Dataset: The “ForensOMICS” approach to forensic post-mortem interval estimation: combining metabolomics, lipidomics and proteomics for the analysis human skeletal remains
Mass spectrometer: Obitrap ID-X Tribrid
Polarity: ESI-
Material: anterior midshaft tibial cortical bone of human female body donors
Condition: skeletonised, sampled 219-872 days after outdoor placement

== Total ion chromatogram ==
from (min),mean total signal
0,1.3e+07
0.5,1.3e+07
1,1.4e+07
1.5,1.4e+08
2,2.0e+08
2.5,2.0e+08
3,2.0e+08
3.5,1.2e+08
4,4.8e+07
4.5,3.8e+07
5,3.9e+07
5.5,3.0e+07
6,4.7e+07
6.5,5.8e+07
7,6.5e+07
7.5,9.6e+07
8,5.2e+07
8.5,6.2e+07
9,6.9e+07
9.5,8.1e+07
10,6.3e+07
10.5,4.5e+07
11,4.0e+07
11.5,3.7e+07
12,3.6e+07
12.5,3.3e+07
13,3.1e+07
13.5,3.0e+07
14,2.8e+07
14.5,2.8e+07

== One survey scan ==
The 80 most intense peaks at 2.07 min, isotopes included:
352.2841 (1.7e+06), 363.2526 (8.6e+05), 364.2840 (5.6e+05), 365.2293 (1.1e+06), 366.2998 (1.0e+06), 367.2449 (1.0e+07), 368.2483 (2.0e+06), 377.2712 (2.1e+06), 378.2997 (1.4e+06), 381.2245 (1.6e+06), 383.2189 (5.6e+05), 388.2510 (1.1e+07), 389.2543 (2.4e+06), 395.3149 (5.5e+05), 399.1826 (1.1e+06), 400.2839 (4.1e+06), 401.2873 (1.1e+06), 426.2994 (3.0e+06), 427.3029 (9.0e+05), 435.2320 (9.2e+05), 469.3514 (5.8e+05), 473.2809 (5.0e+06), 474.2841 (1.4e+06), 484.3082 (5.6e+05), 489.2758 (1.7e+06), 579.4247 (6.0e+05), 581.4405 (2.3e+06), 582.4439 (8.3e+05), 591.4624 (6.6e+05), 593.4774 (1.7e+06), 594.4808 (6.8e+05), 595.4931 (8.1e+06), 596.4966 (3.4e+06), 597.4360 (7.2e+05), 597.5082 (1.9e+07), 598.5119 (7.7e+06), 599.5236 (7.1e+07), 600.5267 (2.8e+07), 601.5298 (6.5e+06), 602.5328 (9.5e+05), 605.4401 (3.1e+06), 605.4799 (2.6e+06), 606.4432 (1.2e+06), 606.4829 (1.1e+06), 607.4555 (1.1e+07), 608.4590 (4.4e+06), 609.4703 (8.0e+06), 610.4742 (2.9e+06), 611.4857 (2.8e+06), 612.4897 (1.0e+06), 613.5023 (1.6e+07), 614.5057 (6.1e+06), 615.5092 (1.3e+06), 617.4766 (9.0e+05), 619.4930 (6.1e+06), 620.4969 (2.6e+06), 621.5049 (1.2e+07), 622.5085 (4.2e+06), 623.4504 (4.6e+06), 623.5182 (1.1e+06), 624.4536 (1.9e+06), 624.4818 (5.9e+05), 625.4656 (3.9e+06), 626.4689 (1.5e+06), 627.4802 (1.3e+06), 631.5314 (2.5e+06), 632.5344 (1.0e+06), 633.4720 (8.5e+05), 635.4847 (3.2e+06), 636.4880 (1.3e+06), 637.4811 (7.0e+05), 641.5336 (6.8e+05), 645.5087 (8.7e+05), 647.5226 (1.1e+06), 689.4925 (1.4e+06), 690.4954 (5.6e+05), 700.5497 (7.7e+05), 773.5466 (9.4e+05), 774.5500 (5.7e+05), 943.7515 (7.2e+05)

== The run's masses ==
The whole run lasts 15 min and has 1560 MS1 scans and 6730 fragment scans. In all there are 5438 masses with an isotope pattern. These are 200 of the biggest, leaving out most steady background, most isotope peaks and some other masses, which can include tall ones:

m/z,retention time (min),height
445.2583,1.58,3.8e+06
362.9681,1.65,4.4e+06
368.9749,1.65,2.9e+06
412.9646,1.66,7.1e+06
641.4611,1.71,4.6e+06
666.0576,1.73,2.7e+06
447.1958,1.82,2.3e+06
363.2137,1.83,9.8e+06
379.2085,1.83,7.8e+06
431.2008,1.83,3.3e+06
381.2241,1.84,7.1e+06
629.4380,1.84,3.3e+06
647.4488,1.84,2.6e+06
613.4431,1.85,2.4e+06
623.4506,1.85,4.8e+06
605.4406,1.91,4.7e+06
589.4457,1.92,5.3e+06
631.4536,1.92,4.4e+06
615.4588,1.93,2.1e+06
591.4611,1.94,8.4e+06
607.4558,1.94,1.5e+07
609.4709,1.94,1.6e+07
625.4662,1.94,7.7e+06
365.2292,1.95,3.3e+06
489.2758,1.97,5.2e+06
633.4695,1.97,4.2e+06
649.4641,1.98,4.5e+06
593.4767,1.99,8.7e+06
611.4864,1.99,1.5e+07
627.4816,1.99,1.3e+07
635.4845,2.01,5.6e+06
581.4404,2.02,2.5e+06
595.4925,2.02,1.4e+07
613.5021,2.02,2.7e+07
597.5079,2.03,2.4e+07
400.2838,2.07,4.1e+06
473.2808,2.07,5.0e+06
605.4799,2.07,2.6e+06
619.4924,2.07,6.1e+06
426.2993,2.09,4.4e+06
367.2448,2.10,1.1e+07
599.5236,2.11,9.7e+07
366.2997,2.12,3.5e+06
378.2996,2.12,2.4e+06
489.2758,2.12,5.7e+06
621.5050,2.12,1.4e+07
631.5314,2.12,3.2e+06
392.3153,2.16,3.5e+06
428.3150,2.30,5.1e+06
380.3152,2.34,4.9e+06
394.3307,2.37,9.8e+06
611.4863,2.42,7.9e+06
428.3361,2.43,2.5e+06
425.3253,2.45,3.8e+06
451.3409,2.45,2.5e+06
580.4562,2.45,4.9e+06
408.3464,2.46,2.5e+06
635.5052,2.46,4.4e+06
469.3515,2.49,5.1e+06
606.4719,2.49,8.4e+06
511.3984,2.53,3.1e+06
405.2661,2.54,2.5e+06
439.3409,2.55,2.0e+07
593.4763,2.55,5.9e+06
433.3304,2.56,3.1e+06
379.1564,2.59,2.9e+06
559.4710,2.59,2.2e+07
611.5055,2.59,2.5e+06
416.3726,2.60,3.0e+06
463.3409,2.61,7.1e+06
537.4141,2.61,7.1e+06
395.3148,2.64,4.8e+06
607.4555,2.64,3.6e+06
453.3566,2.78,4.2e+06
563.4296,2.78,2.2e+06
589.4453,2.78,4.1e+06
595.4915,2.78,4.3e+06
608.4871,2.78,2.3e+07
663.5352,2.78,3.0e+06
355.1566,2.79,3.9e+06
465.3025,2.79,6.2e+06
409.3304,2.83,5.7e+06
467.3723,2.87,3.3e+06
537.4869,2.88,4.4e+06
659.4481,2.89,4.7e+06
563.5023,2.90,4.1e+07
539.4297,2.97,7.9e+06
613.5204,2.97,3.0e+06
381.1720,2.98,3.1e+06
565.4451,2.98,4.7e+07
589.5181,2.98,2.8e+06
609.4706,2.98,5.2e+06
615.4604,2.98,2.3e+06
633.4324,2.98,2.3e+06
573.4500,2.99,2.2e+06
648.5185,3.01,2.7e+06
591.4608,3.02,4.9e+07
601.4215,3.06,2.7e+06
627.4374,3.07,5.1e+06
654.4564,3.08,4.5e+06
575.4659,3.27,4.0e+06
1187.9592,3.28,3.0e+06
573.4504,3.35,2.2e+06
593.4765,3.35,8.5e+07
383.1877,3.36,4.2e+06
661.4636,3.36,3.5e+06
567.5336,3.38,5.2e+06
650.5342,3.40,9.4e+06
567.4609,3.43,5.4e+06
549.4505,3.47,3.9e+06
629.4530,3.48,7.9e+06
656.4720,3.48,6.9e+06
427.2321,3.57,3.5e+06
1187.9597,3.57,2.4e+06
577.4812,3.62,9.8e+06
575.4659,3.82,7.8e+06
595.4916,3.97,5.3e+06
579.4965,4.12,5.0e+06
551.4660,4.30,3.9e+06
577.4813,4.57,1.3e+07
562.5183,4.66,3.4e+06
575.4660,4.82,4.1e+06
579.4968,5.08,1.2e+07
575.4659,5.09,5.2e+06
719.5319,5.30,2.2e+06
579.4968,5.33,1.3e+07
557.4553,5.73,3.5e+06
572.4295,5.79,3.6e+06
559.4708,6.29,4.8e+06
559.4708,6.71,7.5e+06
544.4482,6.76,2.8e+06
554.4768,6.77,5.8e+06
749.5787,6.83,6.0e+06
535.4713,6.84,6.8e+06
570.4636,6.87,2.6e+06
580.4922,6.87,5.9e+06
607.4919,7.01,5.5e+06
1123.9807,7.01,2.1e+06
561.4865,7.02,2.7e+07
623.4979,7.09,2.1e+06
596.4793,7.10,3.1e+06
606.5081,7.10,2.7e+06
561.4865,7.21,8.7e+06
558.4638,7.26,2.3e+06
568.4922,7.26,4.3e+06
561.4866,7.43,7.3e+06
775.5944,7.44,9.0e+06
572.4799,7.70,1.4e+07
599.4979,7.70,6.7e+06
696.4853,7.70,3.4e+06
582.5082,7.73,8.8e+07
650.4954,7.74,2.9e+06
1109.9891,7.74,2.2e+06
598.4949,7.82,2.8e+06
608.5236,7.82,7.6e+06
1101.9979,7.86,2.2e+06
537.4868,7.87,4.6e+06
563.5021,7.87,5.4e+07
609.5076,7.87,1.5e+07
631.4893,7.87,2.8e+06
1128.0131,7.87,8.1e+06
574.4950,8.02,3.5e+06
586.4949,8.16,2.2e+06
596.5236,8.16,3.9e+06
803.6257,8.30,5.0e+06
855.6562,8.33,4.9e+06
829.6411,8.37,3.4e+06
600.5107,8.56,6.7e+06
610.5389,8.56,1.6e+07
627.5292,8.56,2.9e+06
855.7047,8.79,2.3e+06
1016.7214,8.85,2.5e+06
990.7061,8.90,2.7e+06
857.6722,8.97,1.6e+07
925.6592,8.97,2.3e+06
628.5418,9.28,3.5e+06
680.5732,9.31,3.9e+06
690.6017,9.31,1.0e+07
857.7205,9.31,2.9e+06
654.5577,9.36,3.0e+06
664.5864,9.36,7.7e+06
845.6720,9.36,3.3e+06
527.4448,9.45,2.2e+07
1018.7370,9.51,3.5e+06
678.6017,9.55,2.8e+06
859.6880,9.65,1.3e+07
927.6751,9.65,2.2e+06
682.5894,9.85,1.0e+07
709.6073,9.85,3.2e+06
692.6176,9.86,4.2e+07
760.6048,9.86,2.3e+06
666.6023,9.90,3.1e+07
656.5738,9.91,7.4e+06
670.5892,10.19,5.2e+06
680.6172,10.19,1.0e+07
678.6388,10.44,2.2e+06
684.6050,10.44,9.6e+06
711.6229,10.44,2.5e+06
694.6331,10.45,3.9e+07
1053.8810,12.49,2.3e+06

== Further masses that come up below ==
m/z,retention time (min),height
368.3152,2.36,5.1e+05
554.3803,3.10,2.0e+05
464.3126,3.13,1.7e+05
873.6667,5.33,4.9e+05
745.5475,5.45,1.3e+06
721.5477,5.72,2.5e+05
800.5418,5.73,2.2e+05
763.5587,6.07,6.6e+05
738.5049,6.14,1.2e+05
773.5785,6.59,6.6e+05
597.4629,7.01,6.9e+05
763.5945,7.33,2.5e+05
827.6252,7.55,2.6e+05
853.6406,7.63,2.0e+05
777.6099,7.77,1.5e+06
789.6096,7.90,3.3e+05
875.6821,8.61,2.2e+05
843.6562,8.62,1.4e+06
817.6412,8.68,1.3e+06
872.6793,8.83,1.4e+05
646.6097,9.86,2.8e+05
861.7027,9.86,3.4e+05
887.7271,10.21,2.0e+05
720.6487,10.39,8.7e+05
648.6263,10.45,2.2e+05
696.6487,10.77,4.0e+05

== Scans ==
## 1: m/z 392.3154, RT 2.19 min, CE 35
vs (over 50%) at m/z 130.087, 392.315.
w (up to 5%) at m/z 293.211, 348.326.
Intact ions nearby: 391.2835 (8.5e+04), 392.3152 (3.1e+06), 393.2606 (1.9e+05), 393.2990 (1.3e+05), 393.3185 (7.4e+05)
Assigned product ions: 348.326 C23H42NO-, 130.087 C6H12NO2-. Probably FA 18:2 amide of leucine, C24H43NO3, as [M-H]-.

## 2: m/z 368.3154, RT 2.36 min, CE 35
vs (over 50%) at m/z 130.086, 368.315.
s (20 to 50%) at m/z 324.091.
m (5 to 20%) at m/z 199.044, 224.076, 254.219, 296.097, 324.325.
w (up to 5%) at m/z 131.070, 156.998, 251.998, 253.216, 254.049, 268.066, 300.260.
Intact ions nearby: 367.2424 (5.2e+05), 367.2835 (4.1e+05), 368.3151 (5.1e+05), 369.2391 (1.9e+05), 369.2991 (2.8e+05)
Mass differences fit CO2 to 324.325. Peaks explained: 324.325 C21H42NO-, 131.070 C6H11O3-, 130.086 C6H12NO2-. Tentatively Leu-C16:0, CCCCCCCCCCCCCCCC(=O)NC(CC(C)C)C(=O)O or a related isomer (C22H43NO3, [M-H]-).
Structure candidates for C22H43NO3 [M-H]-, most likely first: 0.17 Leu-C16:0, CCCCCCCCCCCCCCCC(=O)NC(CC(C)C)C(=O)O | 0.06 N-Palmitoyl isoleucine, CCCCCCCCCCCCCCCC(=O)NC(C(=O)O)C(C)CC | 0.04 6-(hexadecanoylamino)hexanoic acid, CCCCCCCCCCCCCCCC(=O)NCCCCCC(=O)O | 0.73 none of these

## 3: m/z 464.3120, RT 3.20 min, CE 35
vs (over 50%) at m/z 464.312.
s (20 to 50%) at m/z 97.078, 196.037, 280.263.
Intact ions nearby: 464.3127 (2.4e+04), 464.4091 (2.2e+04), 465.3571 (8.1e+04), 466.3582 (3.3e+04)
Tentatively the lipid LPE O-18:1 (C23H48NO6P, [M-H]-). A better scan would help confirm this.

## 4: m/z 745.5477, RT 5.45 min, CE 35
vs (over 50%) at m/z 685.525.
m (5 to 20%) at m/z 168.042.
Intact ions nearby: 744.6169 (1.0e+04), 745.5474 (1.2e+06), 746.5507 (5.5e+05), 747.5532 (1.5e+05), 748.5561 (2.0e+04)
Fragment formulas: 685.525 C38H74N2O6P-, 168.042 C4H11NO4P-. [M+HCOO]- of SM 34:2;O2, C39H77N2O6P.

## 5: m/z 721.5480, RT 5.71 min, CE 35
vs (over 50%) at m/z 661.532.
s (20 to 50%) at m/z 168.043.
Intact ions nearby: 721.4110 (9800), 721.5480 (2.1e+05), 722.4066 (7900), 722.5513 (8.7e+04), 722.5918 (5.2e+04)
Level 3: SM 32:0;O2 | C37H77N2O6P | [M+HCOO]-.

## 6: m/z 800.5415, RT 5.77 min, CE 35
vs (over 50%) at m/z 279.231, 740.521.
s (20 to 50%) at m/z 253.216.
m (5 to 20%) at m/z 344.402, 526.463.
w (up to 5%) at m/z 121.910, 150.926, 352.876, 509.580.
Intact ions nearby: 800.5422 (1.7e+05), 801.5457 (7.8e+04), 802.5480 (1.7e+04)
Assigned product ions: 740.521 C41H75NO8P-, 526.463 C35H60NO2-, 279.231 C18H31O2-, 253.216 C16H29O2-. The fragments point to phosphatidylcholine: PC 16:1_18:2, C42H78NO8P, [M+HCOO]-.

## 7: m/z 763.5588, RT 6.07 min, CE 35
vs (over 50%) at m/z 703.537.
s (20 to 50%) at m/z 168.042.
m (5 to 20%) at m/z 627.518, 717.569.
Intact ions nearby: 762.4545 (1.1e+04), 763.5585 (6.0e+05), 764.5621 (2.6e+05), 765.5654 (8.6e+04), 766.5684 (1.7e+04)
Mass differences fit C2H4O2 to 703.537. Probably SM 34:1;O3, C39H79N2O7P, as [M+HCOO]-. A better scan would help confirm this.

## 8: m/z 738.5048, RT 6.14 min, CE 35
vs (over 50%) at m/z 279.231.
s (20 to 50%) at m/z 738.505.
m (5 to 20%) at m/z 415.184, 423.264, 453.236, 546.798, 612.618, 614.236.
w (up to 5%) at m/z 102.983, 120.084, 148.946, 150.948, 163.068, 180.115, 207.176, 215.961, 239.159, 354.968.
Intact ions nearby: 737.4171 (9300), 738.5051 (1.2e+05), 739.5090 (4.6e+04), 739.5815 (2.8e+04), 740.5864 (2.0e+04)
Tentatively the lipid PE 36:4 (C41H74NO8P, [M-H]-). A better scan would help confirm this.

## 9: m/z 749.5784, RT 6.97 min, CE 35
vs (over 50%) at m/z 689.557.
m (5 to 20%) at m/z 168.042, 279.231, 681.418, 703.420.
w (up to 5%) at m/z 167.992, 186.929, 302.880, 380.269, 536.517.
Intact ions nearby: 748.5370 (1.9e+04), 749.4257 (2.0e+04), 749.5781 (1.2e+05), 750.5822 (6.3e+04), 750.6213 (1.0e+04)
Assigned ions: 689.557 C38H78N2O6P-, 279.231 C18H31O2-, 168.042 C4H11NO4P-. sphingomyelin; SM 34:0;O2; C39H81N2O6P; [M+HCOO]-.

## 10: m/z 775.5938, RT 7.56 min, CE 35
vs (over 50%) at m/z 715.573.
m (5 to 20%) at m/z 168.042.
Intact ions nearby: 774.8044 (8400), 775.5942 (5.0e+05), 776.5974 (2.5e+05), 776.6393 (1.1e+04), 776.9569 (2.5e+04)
[M+HCOO]- of SM 36:1;O2, C41H83N2O6P.

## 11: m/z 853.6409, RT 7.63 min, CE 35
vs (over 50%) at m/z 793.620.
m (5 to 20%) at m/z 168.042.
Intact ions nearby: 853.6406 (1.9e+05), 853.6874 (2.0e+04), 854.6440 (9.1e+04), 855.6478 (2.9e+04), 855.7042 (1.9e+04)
Mass differences fit C2H4O2 to 793.620. Tentatively the lipid PE-Cer 44:4;O2 (C46H87N2O6P, [M+CH3COO]-). A better scan would help confirm this.

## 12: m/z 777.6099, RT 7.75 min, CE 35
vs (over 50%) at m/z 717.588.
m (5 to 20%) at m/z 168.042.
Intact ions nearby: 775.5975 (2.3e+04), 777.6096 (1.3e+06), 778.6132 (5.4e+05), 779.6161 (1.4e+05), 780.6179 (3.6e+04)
Assigned ions: 717.588 C40H82N2O6P-, 168.042 C4H11NO4P-. [M+HCOO]- of SM 36:0;O2, C41H85N2O6P.

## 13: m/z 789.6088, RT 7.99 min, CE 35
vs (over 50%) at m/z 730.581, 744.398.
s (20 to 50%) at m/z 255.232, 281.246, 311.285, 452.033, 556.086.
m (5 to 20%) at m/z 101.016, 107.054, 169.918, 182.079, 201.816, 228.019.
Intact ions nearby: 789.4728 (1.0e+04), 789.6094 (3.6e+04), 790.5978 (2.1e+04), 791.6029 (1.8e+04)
Probably SM 37:1;O2, C42H85N2O6P, as [M+HCOO]-. A better scan would help confirm this.

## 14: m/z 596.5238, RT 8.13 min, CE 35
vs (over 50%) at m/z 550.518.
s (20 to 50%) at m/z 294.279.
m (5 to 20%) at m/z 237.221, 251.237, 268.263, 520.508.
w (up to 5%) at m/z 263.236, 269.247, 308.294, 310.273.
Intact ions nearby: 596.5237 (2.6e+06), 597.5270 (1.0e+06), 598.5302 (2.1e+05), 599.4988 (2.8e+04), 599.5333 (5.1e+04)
Fragment formulas: 550.518 C35H68NO3-, 294.279 C19H36NO-, 237.221 C16H29O-. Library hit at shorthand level: Cer 35:1;O2 | C35H69NO3 | [M+HCOO]-.

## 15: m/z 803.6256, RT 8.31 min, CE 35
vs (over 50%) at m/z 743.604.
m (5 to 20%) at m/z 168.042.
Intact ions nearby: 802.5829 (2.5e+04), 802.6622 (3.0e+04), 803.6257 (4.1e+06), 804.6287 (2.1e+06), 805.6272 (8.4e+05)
Fragment formulas: 743.604 C42H84N2O6P-, 168.042 C4H11NO4P-. [M+HCOO]- of SM 38:1;O2, C43H87N2O6P.

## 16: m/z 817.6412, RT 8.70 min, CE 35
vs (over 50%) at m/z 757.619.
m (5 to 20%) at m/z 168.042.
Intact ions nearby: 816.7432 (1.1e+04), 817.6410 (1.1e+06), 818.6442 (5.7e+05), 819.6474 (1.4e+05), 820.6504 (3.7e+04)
Fragment formulas: 757.619 C43H86N2O6P-, 168.042 C4H11NO4P-. [M+HCOO]- of SM 39:1;O2, C44H89N2O6P.

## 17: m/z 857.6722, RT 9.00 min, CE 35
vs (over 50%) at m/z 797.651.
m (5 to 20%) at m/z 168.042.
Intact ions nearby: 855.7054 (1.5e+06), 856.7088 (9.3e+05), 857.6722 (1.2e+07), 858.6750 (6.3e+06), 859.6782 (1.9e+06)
Fragment formulas: 797.651 C46H90N2O6P-, 168.042 C4H11NO4P-. [M+HCOO]- of SM 42:2;O2, C47H93N2O6P.

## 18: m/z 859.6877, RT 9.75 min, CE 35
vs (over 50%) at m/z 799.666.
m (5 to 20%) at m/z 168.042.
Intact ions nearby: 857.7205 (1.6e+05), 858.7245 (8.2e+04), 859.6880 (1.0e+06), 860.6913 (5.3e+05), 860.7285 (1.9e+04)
Assigned ions: 799.666 C46H92N2O6P-, 168.042 C4H11NO4P-. Level 3: SM 42:1;O2 | C47H95N2O6P | [M+HCOO]-.

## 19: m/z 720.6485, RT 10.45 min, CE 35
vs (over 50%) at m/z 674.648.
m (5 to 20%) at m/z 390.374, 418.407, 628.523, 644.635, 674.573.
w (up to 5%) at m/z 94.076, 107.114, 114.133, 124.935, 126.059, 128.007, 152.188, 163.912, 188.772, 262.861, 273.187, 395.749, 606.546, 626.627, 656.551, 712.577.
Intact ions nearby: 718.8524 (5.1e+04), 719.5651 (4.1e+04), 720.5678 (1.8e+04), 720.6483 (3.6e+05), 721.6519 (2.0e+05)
[M+HCOO]- of Cer 44:2;O2, C44H85NO3. A better scan would help confirm this.

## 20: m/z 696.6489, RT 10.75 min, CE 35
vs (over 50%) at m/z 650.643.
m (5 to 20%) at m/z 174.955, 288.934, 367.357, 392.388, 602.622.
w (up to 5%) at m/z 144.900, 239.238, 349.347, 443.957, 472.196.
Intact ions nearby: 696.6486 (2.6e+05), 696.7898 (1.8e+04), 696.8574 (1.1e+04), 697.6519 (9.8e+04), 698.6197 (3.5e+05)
Assigned ions: 650.643 C42H84NO3-, 392.388 C26H50NO-. [M+HCOO]- of C42H85NO3. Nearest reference: Cer 42:0;O2; the fit is partial. Sum composition; the individual chains are not resolved.

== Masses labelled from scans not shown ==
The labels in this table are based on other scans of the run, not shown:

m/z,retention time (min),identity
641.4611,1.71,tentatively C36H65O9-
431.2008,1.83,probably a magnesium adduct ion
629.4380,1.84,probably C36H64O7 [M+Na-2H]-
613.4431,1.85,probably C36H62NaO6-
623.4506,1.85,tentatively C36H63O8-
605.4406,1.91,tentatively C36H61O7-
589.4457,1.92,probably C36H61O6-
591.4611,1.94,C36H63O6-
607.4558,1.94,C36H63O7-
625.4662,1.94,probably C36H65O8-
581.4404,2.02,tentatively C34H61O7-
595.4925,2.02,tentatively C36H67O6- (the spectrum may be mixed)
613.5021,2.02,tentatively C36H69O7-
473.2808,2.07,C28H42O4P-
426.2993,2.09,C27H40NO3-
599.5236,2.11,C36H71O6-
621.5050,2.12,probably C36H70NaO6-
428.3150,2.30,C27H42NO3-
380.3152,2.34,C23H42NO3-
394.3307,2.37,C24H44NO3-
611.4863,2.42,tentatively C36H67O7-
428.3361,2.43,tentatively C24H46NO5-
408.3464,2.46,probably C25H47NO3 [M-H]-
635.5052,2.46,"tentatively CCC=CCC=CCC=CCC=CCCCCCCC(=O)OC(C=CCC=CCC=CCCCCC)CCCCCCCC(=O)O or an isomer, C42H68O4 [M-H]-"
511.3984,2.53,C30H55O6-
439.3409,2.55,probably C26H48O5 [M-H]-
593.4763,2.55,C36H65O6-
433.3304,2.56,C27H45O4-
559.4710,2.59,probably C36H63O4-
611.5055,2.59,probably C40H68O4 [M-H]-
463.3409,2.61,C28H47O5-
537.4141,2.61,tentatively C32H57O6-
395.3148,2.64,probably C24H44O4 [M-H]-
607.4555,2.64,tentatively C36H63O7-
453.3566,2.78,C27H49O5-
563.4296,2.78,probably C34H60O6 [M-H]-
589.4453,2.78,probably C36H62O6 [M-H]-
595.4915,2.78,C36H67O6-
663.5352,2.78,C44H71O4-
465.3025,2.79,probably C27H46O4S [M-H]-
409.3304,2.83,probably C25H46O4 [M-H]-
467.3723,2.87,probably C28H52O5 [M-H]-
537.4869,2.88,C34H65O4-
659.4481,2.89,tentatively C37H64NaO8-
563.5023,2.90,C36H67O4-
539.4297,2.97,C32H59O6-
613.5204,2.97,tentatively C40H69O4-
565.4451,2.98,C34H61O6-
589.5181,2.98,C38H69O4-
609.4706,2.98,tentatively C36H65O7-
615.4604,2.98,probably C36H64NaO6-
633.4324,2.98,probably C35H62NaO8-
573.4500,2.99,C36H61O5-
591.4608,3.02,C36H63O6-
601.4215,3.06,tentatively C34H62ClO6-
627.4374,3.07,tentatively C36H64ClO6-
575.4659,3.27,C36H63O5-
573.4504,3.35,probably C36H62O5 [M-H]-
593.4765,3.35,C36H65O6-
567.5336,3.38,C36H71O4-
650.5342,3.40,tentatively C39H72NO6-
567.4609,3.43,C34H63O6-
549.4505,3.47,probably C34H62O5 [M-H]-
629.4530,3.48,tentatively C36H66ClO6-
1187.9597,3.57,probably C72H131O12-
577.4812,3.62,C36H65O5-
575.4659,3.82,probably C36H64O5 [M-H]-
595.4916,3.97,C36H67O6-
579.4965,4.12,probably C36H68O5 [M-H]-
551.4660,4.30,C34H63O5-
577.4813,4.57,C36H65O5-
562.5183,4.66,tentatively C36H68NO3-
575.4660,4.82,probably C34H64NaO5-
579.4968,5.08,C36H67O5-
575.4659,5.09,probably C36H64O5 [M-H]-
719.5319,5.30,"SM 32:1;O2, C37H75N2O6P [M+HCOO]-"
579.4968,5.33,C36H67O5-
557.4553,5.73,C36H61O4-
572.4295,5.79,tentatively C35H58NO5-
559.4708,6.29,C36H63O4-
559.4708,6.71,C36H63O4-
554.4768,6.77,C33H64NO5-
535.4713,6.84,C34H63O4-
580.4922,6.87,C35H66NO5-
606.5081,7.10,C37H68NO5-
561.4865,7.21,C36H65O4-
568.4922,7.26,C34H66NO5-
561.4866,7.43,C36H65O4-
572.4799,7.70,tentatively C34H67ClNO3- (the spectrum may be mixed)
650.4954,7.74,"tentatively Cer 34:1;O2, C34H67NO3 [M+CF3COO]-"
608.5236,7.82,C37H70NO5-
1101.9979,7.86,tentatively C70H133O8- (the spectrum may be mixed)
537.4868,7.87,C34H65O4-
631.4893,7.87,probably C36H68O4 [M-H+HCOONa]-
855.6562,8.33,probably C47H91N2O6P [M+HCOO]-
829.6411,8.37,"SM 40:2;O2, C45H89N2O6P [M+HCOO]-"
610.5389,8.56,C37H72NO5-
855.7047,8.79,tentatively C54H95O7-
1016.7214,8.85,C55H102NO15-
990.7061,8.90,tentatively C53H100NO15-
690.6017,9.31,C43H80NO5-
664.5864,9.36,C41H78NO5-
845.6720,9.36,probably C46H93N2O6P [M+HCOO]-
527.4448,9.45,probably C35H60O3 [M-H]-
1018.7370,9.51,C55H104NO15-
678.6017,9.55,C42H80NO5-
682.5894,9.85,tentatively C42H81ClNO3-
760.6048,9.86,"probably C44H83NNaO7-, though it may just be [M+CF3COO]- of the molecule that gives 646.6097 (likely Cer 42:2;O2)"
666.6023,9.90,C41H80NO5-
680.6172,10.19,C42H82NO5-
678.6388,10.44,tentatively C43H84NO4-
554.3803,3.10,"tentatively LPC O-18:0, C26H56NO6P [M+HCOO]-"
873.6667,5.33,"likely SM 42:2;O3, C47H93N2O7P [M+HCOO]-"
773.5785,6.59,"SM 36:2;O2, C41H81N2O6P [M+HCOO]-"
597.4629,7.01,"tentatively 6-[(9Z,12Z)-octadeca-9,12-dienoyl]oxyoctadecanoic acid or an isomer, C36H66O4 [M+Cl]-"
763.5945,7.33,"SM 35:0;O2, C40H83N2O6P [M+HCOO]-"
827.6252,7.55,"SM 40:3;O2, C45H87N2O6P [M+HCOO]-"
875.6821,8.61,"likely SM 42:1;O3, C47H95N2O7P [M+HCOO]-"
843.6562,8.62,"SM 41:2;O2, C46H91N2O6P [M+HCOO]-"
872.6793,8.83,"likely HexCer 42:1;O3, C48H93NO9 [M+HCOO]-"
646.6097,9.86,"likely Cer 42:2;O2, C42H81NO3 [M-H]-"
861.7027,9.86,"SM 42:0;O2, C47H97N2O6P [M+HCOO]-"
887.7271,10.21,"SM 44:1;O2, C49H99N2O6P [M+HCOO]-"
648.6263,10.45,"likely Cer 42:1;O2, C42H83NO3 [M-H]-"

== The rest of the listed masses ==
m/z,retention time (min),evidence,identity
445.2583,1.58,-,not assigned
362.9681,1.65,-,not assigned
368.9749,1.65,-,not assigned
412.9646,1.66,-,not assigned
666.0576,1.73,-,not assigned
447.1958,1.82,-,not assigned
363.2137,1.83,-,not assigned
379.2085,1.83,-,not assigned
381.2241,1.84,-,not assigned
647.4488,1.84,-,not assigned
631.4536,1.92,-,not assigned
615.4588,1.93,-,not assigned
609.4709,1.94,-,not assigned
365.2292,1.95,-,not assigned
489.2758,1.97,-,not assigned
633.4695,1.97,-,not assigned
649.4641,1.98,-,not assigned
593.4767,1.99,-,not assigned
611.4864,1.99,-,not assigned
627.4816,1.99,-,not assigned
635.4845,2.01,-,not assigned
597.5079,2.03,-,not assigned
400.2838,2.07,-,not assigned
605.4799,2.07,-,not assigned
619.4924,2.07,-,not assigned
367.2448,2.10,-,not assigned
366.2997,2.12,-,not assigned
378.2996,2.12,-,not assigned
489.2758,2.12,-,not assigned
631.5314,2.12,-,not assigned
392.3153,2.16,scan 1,"likely FA 18:2 amide of leucine, C24H43NO3 [M-H]-"
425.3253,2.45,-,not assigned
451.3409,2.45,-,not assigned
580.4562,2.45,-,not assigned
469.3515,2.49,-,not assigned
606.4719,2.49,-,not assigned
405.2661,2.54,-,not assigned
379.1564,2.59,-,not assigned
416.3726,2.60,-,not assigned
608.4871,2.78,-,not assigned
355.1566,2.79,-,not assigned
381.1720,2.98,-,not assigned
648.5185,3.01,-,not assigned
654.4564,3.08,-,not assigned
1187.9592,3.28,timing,probably [2M-H]- of the molecule that gives 593.4765 (C36H66O6)
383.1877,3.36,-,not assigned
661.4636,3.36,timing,probably [M-H+HCOONa]- of the molecule that gives 593.4765 (C36H66O6)
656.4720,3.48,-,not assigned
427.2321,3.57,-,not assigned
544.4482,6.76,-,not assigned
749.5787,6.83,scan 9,"SM 34:0;O2, C39H81N2O6P [M+HCOO]-"
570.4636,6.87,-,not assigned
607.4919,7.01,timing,probably [M+HCOO]- of the molecule that gives 597.4629 (C36H66O4)
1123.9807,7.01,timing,probably [2M-H]- of the molecule that gives 597.4629 (C36H66O4)
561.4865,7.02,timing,probably [M-H]- of the molecule that gives 597.4629 (C36H66O4)
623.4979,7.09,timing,probably [M+NO3]- of the molecule that gives 606.5081 (C36H67NO3)
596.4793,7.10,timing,probably [M+Cl]- of the molecule that gives 606.5081 (C36H67NO3)
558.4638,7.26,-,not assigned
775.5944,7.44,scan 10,"SM 36:1;O2, C41H83N2O6P [M+HCOO]-"
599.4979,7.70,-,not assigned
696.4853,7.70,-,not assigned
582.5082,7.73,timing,probably [M+HCOO]- of the molecule that gives 650.4954 (tentatively Cer 34:1;O2)
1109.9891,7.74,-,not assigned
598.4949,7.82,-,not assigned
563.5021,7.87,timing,probably [M-H]- of the molecule that gives 631.4893 (C36H68O4)
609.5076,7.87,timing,probably [M+HCOO]- of the molecule that gives 631.4893 (C36H68O4)
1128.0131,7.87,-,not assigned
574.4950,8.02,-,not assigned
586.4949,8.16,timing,probably [M+Cl]- of the molecule that gives 596.5236 (putatively Cer 35:1;O2)
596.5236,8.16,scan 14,"putatively Cer 35:1;O2, C35H69NO3 [M+HCOO]-"
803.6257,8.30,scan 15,"SM 38:1;O2, C43H87N2O6P [M+HCOO]-"
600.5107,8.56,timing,probably [M+Cl]- of the molecule that gives 610.5389 (C36H71NO3)
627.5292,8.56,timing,probably [M+NO3]- of the molecule that gives 610.5389 (C36H71NO3)
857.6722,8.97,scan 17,"SM 42:2;O2, C47H93N2O6P [M+HCOO]-"
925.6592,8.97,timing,probably [M+HCOO+HCOONa]- of the molecule that gives 857.6722 (SM 42:2;O2)
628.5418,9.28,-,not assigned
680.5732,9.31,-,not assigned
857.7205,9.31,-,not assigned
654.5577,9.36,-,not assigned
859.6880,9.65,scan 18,"SM 42:1;O2, C47H95N2O6P [M+HCOO]-"
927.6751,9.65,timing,probably [M+HCOO+HCOONa]- of the molecule that gives 859.6880 (SM 42:1;O2)
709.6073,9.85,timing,probably [M+NO3]- of the molecule that gives 646.6097 (likely Cer 42:2;O2)
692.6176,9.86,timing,probably [M+HCOO]- of the molecule that gives 646.6097 (likely Cer 42:2;O2)
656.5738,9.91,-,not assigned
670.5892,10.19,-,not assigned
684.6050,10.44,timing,probably [M+Cl]- of the molecule that gives 648.6263 (likely Cer 42:1;O2)
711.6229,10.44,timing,probably [M+NO3]- of the molecule that gives 648.6263 (likely Cer 42:1;O2)
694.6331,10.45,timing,probably [M+HCOO]- of the molecule that gives 648.6263 (likely Cer 42:1;O2)
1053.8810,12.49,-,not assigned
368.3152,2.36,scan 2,"tentatively Leu-C16:0 or an isomer, C22H43NO3 [M-H]-"
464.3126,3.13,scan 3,"tentatively LPE O-18:1, C23H48NO6P [M-H]-"
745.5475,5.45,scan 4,"SM 34:2;O2, C39H77N2O6P [M+HCOO]-"
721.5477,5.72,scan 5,"SM 32:0;O2, C37H77N2O6P [M+HCOO]-"
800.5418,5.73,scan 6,"PC 16:1_18:2, C42H78NO8P [M+HCOO]-"
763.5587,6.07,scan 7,"likely SM 34:1;O3, C39H79N2O7P [M+HCOO]-"
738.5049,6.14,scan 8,"tentatively PE 36:4, C41H74NO8P [M-H]-"
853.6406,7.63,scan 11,"tentatively PE-Cer 44:4;O2, C46H87N2O6P [M+CH3COO]-"
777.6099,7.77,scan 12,"SM 36:0;O2, C41H85N2O6P [M+HCOO]-"
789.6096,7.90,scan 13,"likely SM 37:1;O2, C42H85N2O6P [M+HCOO]-"
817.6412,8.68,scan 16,"SM 39:1;O2, C44H89N2O6P [M+HCOO]-"
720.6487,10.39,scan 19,"likely Cer 44:2;O2, C44H85NO3 [M+HCOO]-"
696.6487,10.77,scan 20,"tentatively Cer 42:0;O2 or an isomer, C42H85NO3 [M+HCOO]-"

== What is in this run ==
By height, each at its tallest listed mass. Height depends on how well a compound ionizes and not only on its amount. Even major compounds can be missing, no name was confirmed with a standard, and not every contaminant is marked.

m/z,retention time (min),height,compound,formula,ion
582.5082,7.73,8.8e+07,tentatively Cer 34:1;O2,C34H67NO3,probably [M+HCOO]-
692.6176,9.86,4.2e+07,likely Cer 42:2;O2,C42H81NO3,probably [M+HCOO]-
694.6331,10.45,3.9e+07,likely Cer 42:1;O2,C42H83NO3,probably [M+HCOO]-
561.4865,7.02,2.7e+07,"tentatively 6-[(9Z,12Z)-octadeca-9,12-dienoyl]oxyoctadecanoic acid or an isomer",C36H66O4,probably [M-H]-
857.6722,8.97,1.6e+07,SM 42:2;O2,C47H93N2O6P,[M+HCOO]-
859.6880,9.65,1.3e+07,SM 42:1;O2,C47H95N2O6P,[M+HCOO]-
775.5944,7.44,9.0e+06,SM 36:1;O2,C41H83N2O6P,[M+HCOO]-
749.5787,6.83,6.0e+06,SM 34:0;O2,C39H81N2O6P,[M+HCOO]-
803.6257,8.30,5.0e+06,SM 38:1;O2,C43H87N2O6P,[M+HCOO]-
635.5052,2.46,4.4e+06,tentatively CCC=CCC=CCC=CCC=CCCCCCCC(=O)OC(C=CCC=CCC=CCCCCC)CCCCCCCC(=O)O or an isomer,C42H68O4,[M-H]-
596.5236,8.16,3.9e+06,putatively Cer 35:1;O2,C35H69NO3,[M+HCOO]-
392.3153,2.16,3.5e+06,likely FA 18:2 amide of leucine,C24H43NO3,[M-H]-
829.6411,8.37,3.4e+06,SM 40:2;O2,C45H89N2O6P,[M+HCOO]-
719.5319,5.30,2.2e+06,SM 32:1;O2,C37H75N2O6P,[M+HCOO]-
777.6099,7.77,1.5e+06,SM 36:0;O2,C41H85N2O6P,[M+HCOO]-
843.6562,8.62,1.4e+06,SM 41:2;O2,C46H91N2O6P,[M+HCOO]-
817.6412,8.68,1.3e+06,SM 39:1;O2,C44H89N2O6P,[M+HCOO]-
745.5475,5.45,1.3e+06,SM 34:2;O2,C39H77N2O6P,[M+HCOO]-
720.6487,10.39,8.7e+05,likely Cer 44:2;O2,C44H85NO3,[M+HCOO]-
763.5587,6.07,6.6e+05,likely SM 34:1;O3,C39H79N2O7P,[M+HCOO]-
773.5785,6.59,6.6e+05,SM 36:2;O2,C41H81N2O6P,[M+HCOO]-
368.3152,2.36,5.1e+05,tentatively Leu-C16:0 or an isomer,C22H43NO3,[M-H]-
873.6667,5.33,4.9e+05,likely SM 42:2;O3,C47H93N2O7P,[M+HCOO]-
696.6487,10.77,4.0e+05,tentatively Cer 42:0;O2 or an isomer,C42H85NO3,[M+HCOO]-
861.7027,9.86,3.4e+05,SM 42:0;O2,C47H97N2O6P,[M+HCOO]-
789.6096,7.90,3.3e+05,likely SM 37:1;O2,C42H85N2O6P,[M+HCOO]-
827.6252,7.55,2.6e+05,SM 40:3;O2,C45H87N2O6P,[M+HCOO]-
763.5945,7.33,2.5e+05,SM 35:0;O2,C40H83N2O6P,[M+HCOO]-
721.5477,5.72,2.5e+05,SM 32:0;O2,C37H77N2O6P,[M+HCOO]-
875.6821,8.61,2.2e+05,likely SM 42:1;O3,C47H95N2O7P,[M+HCOO]-
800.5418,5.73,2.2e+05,PC 16:1_18:2,C42H78NO8P,[M+HCOO]-
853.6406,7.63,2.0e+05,tentatively PE-Cer 44:4;O2,C46H87N2O6P,[M+CH3COO]-
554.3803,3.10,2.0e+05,tentatively LPC O-18:0,C26H56NO6P,[M+HCOO]-
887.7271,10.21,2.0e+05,SM 44:1;O2,C49H99N2O6P,[M+HCOO]-
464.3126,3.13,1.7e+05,tentatively LPE O-18:1,C23H48NO6P,[M-H]-
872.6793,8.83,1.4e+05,likely HexCer 42:1;O3,C48H93NO9,[M+HCOO]-
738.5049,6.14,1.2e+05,tentatively PE 36:4,C41H74NO8P,[M-H]-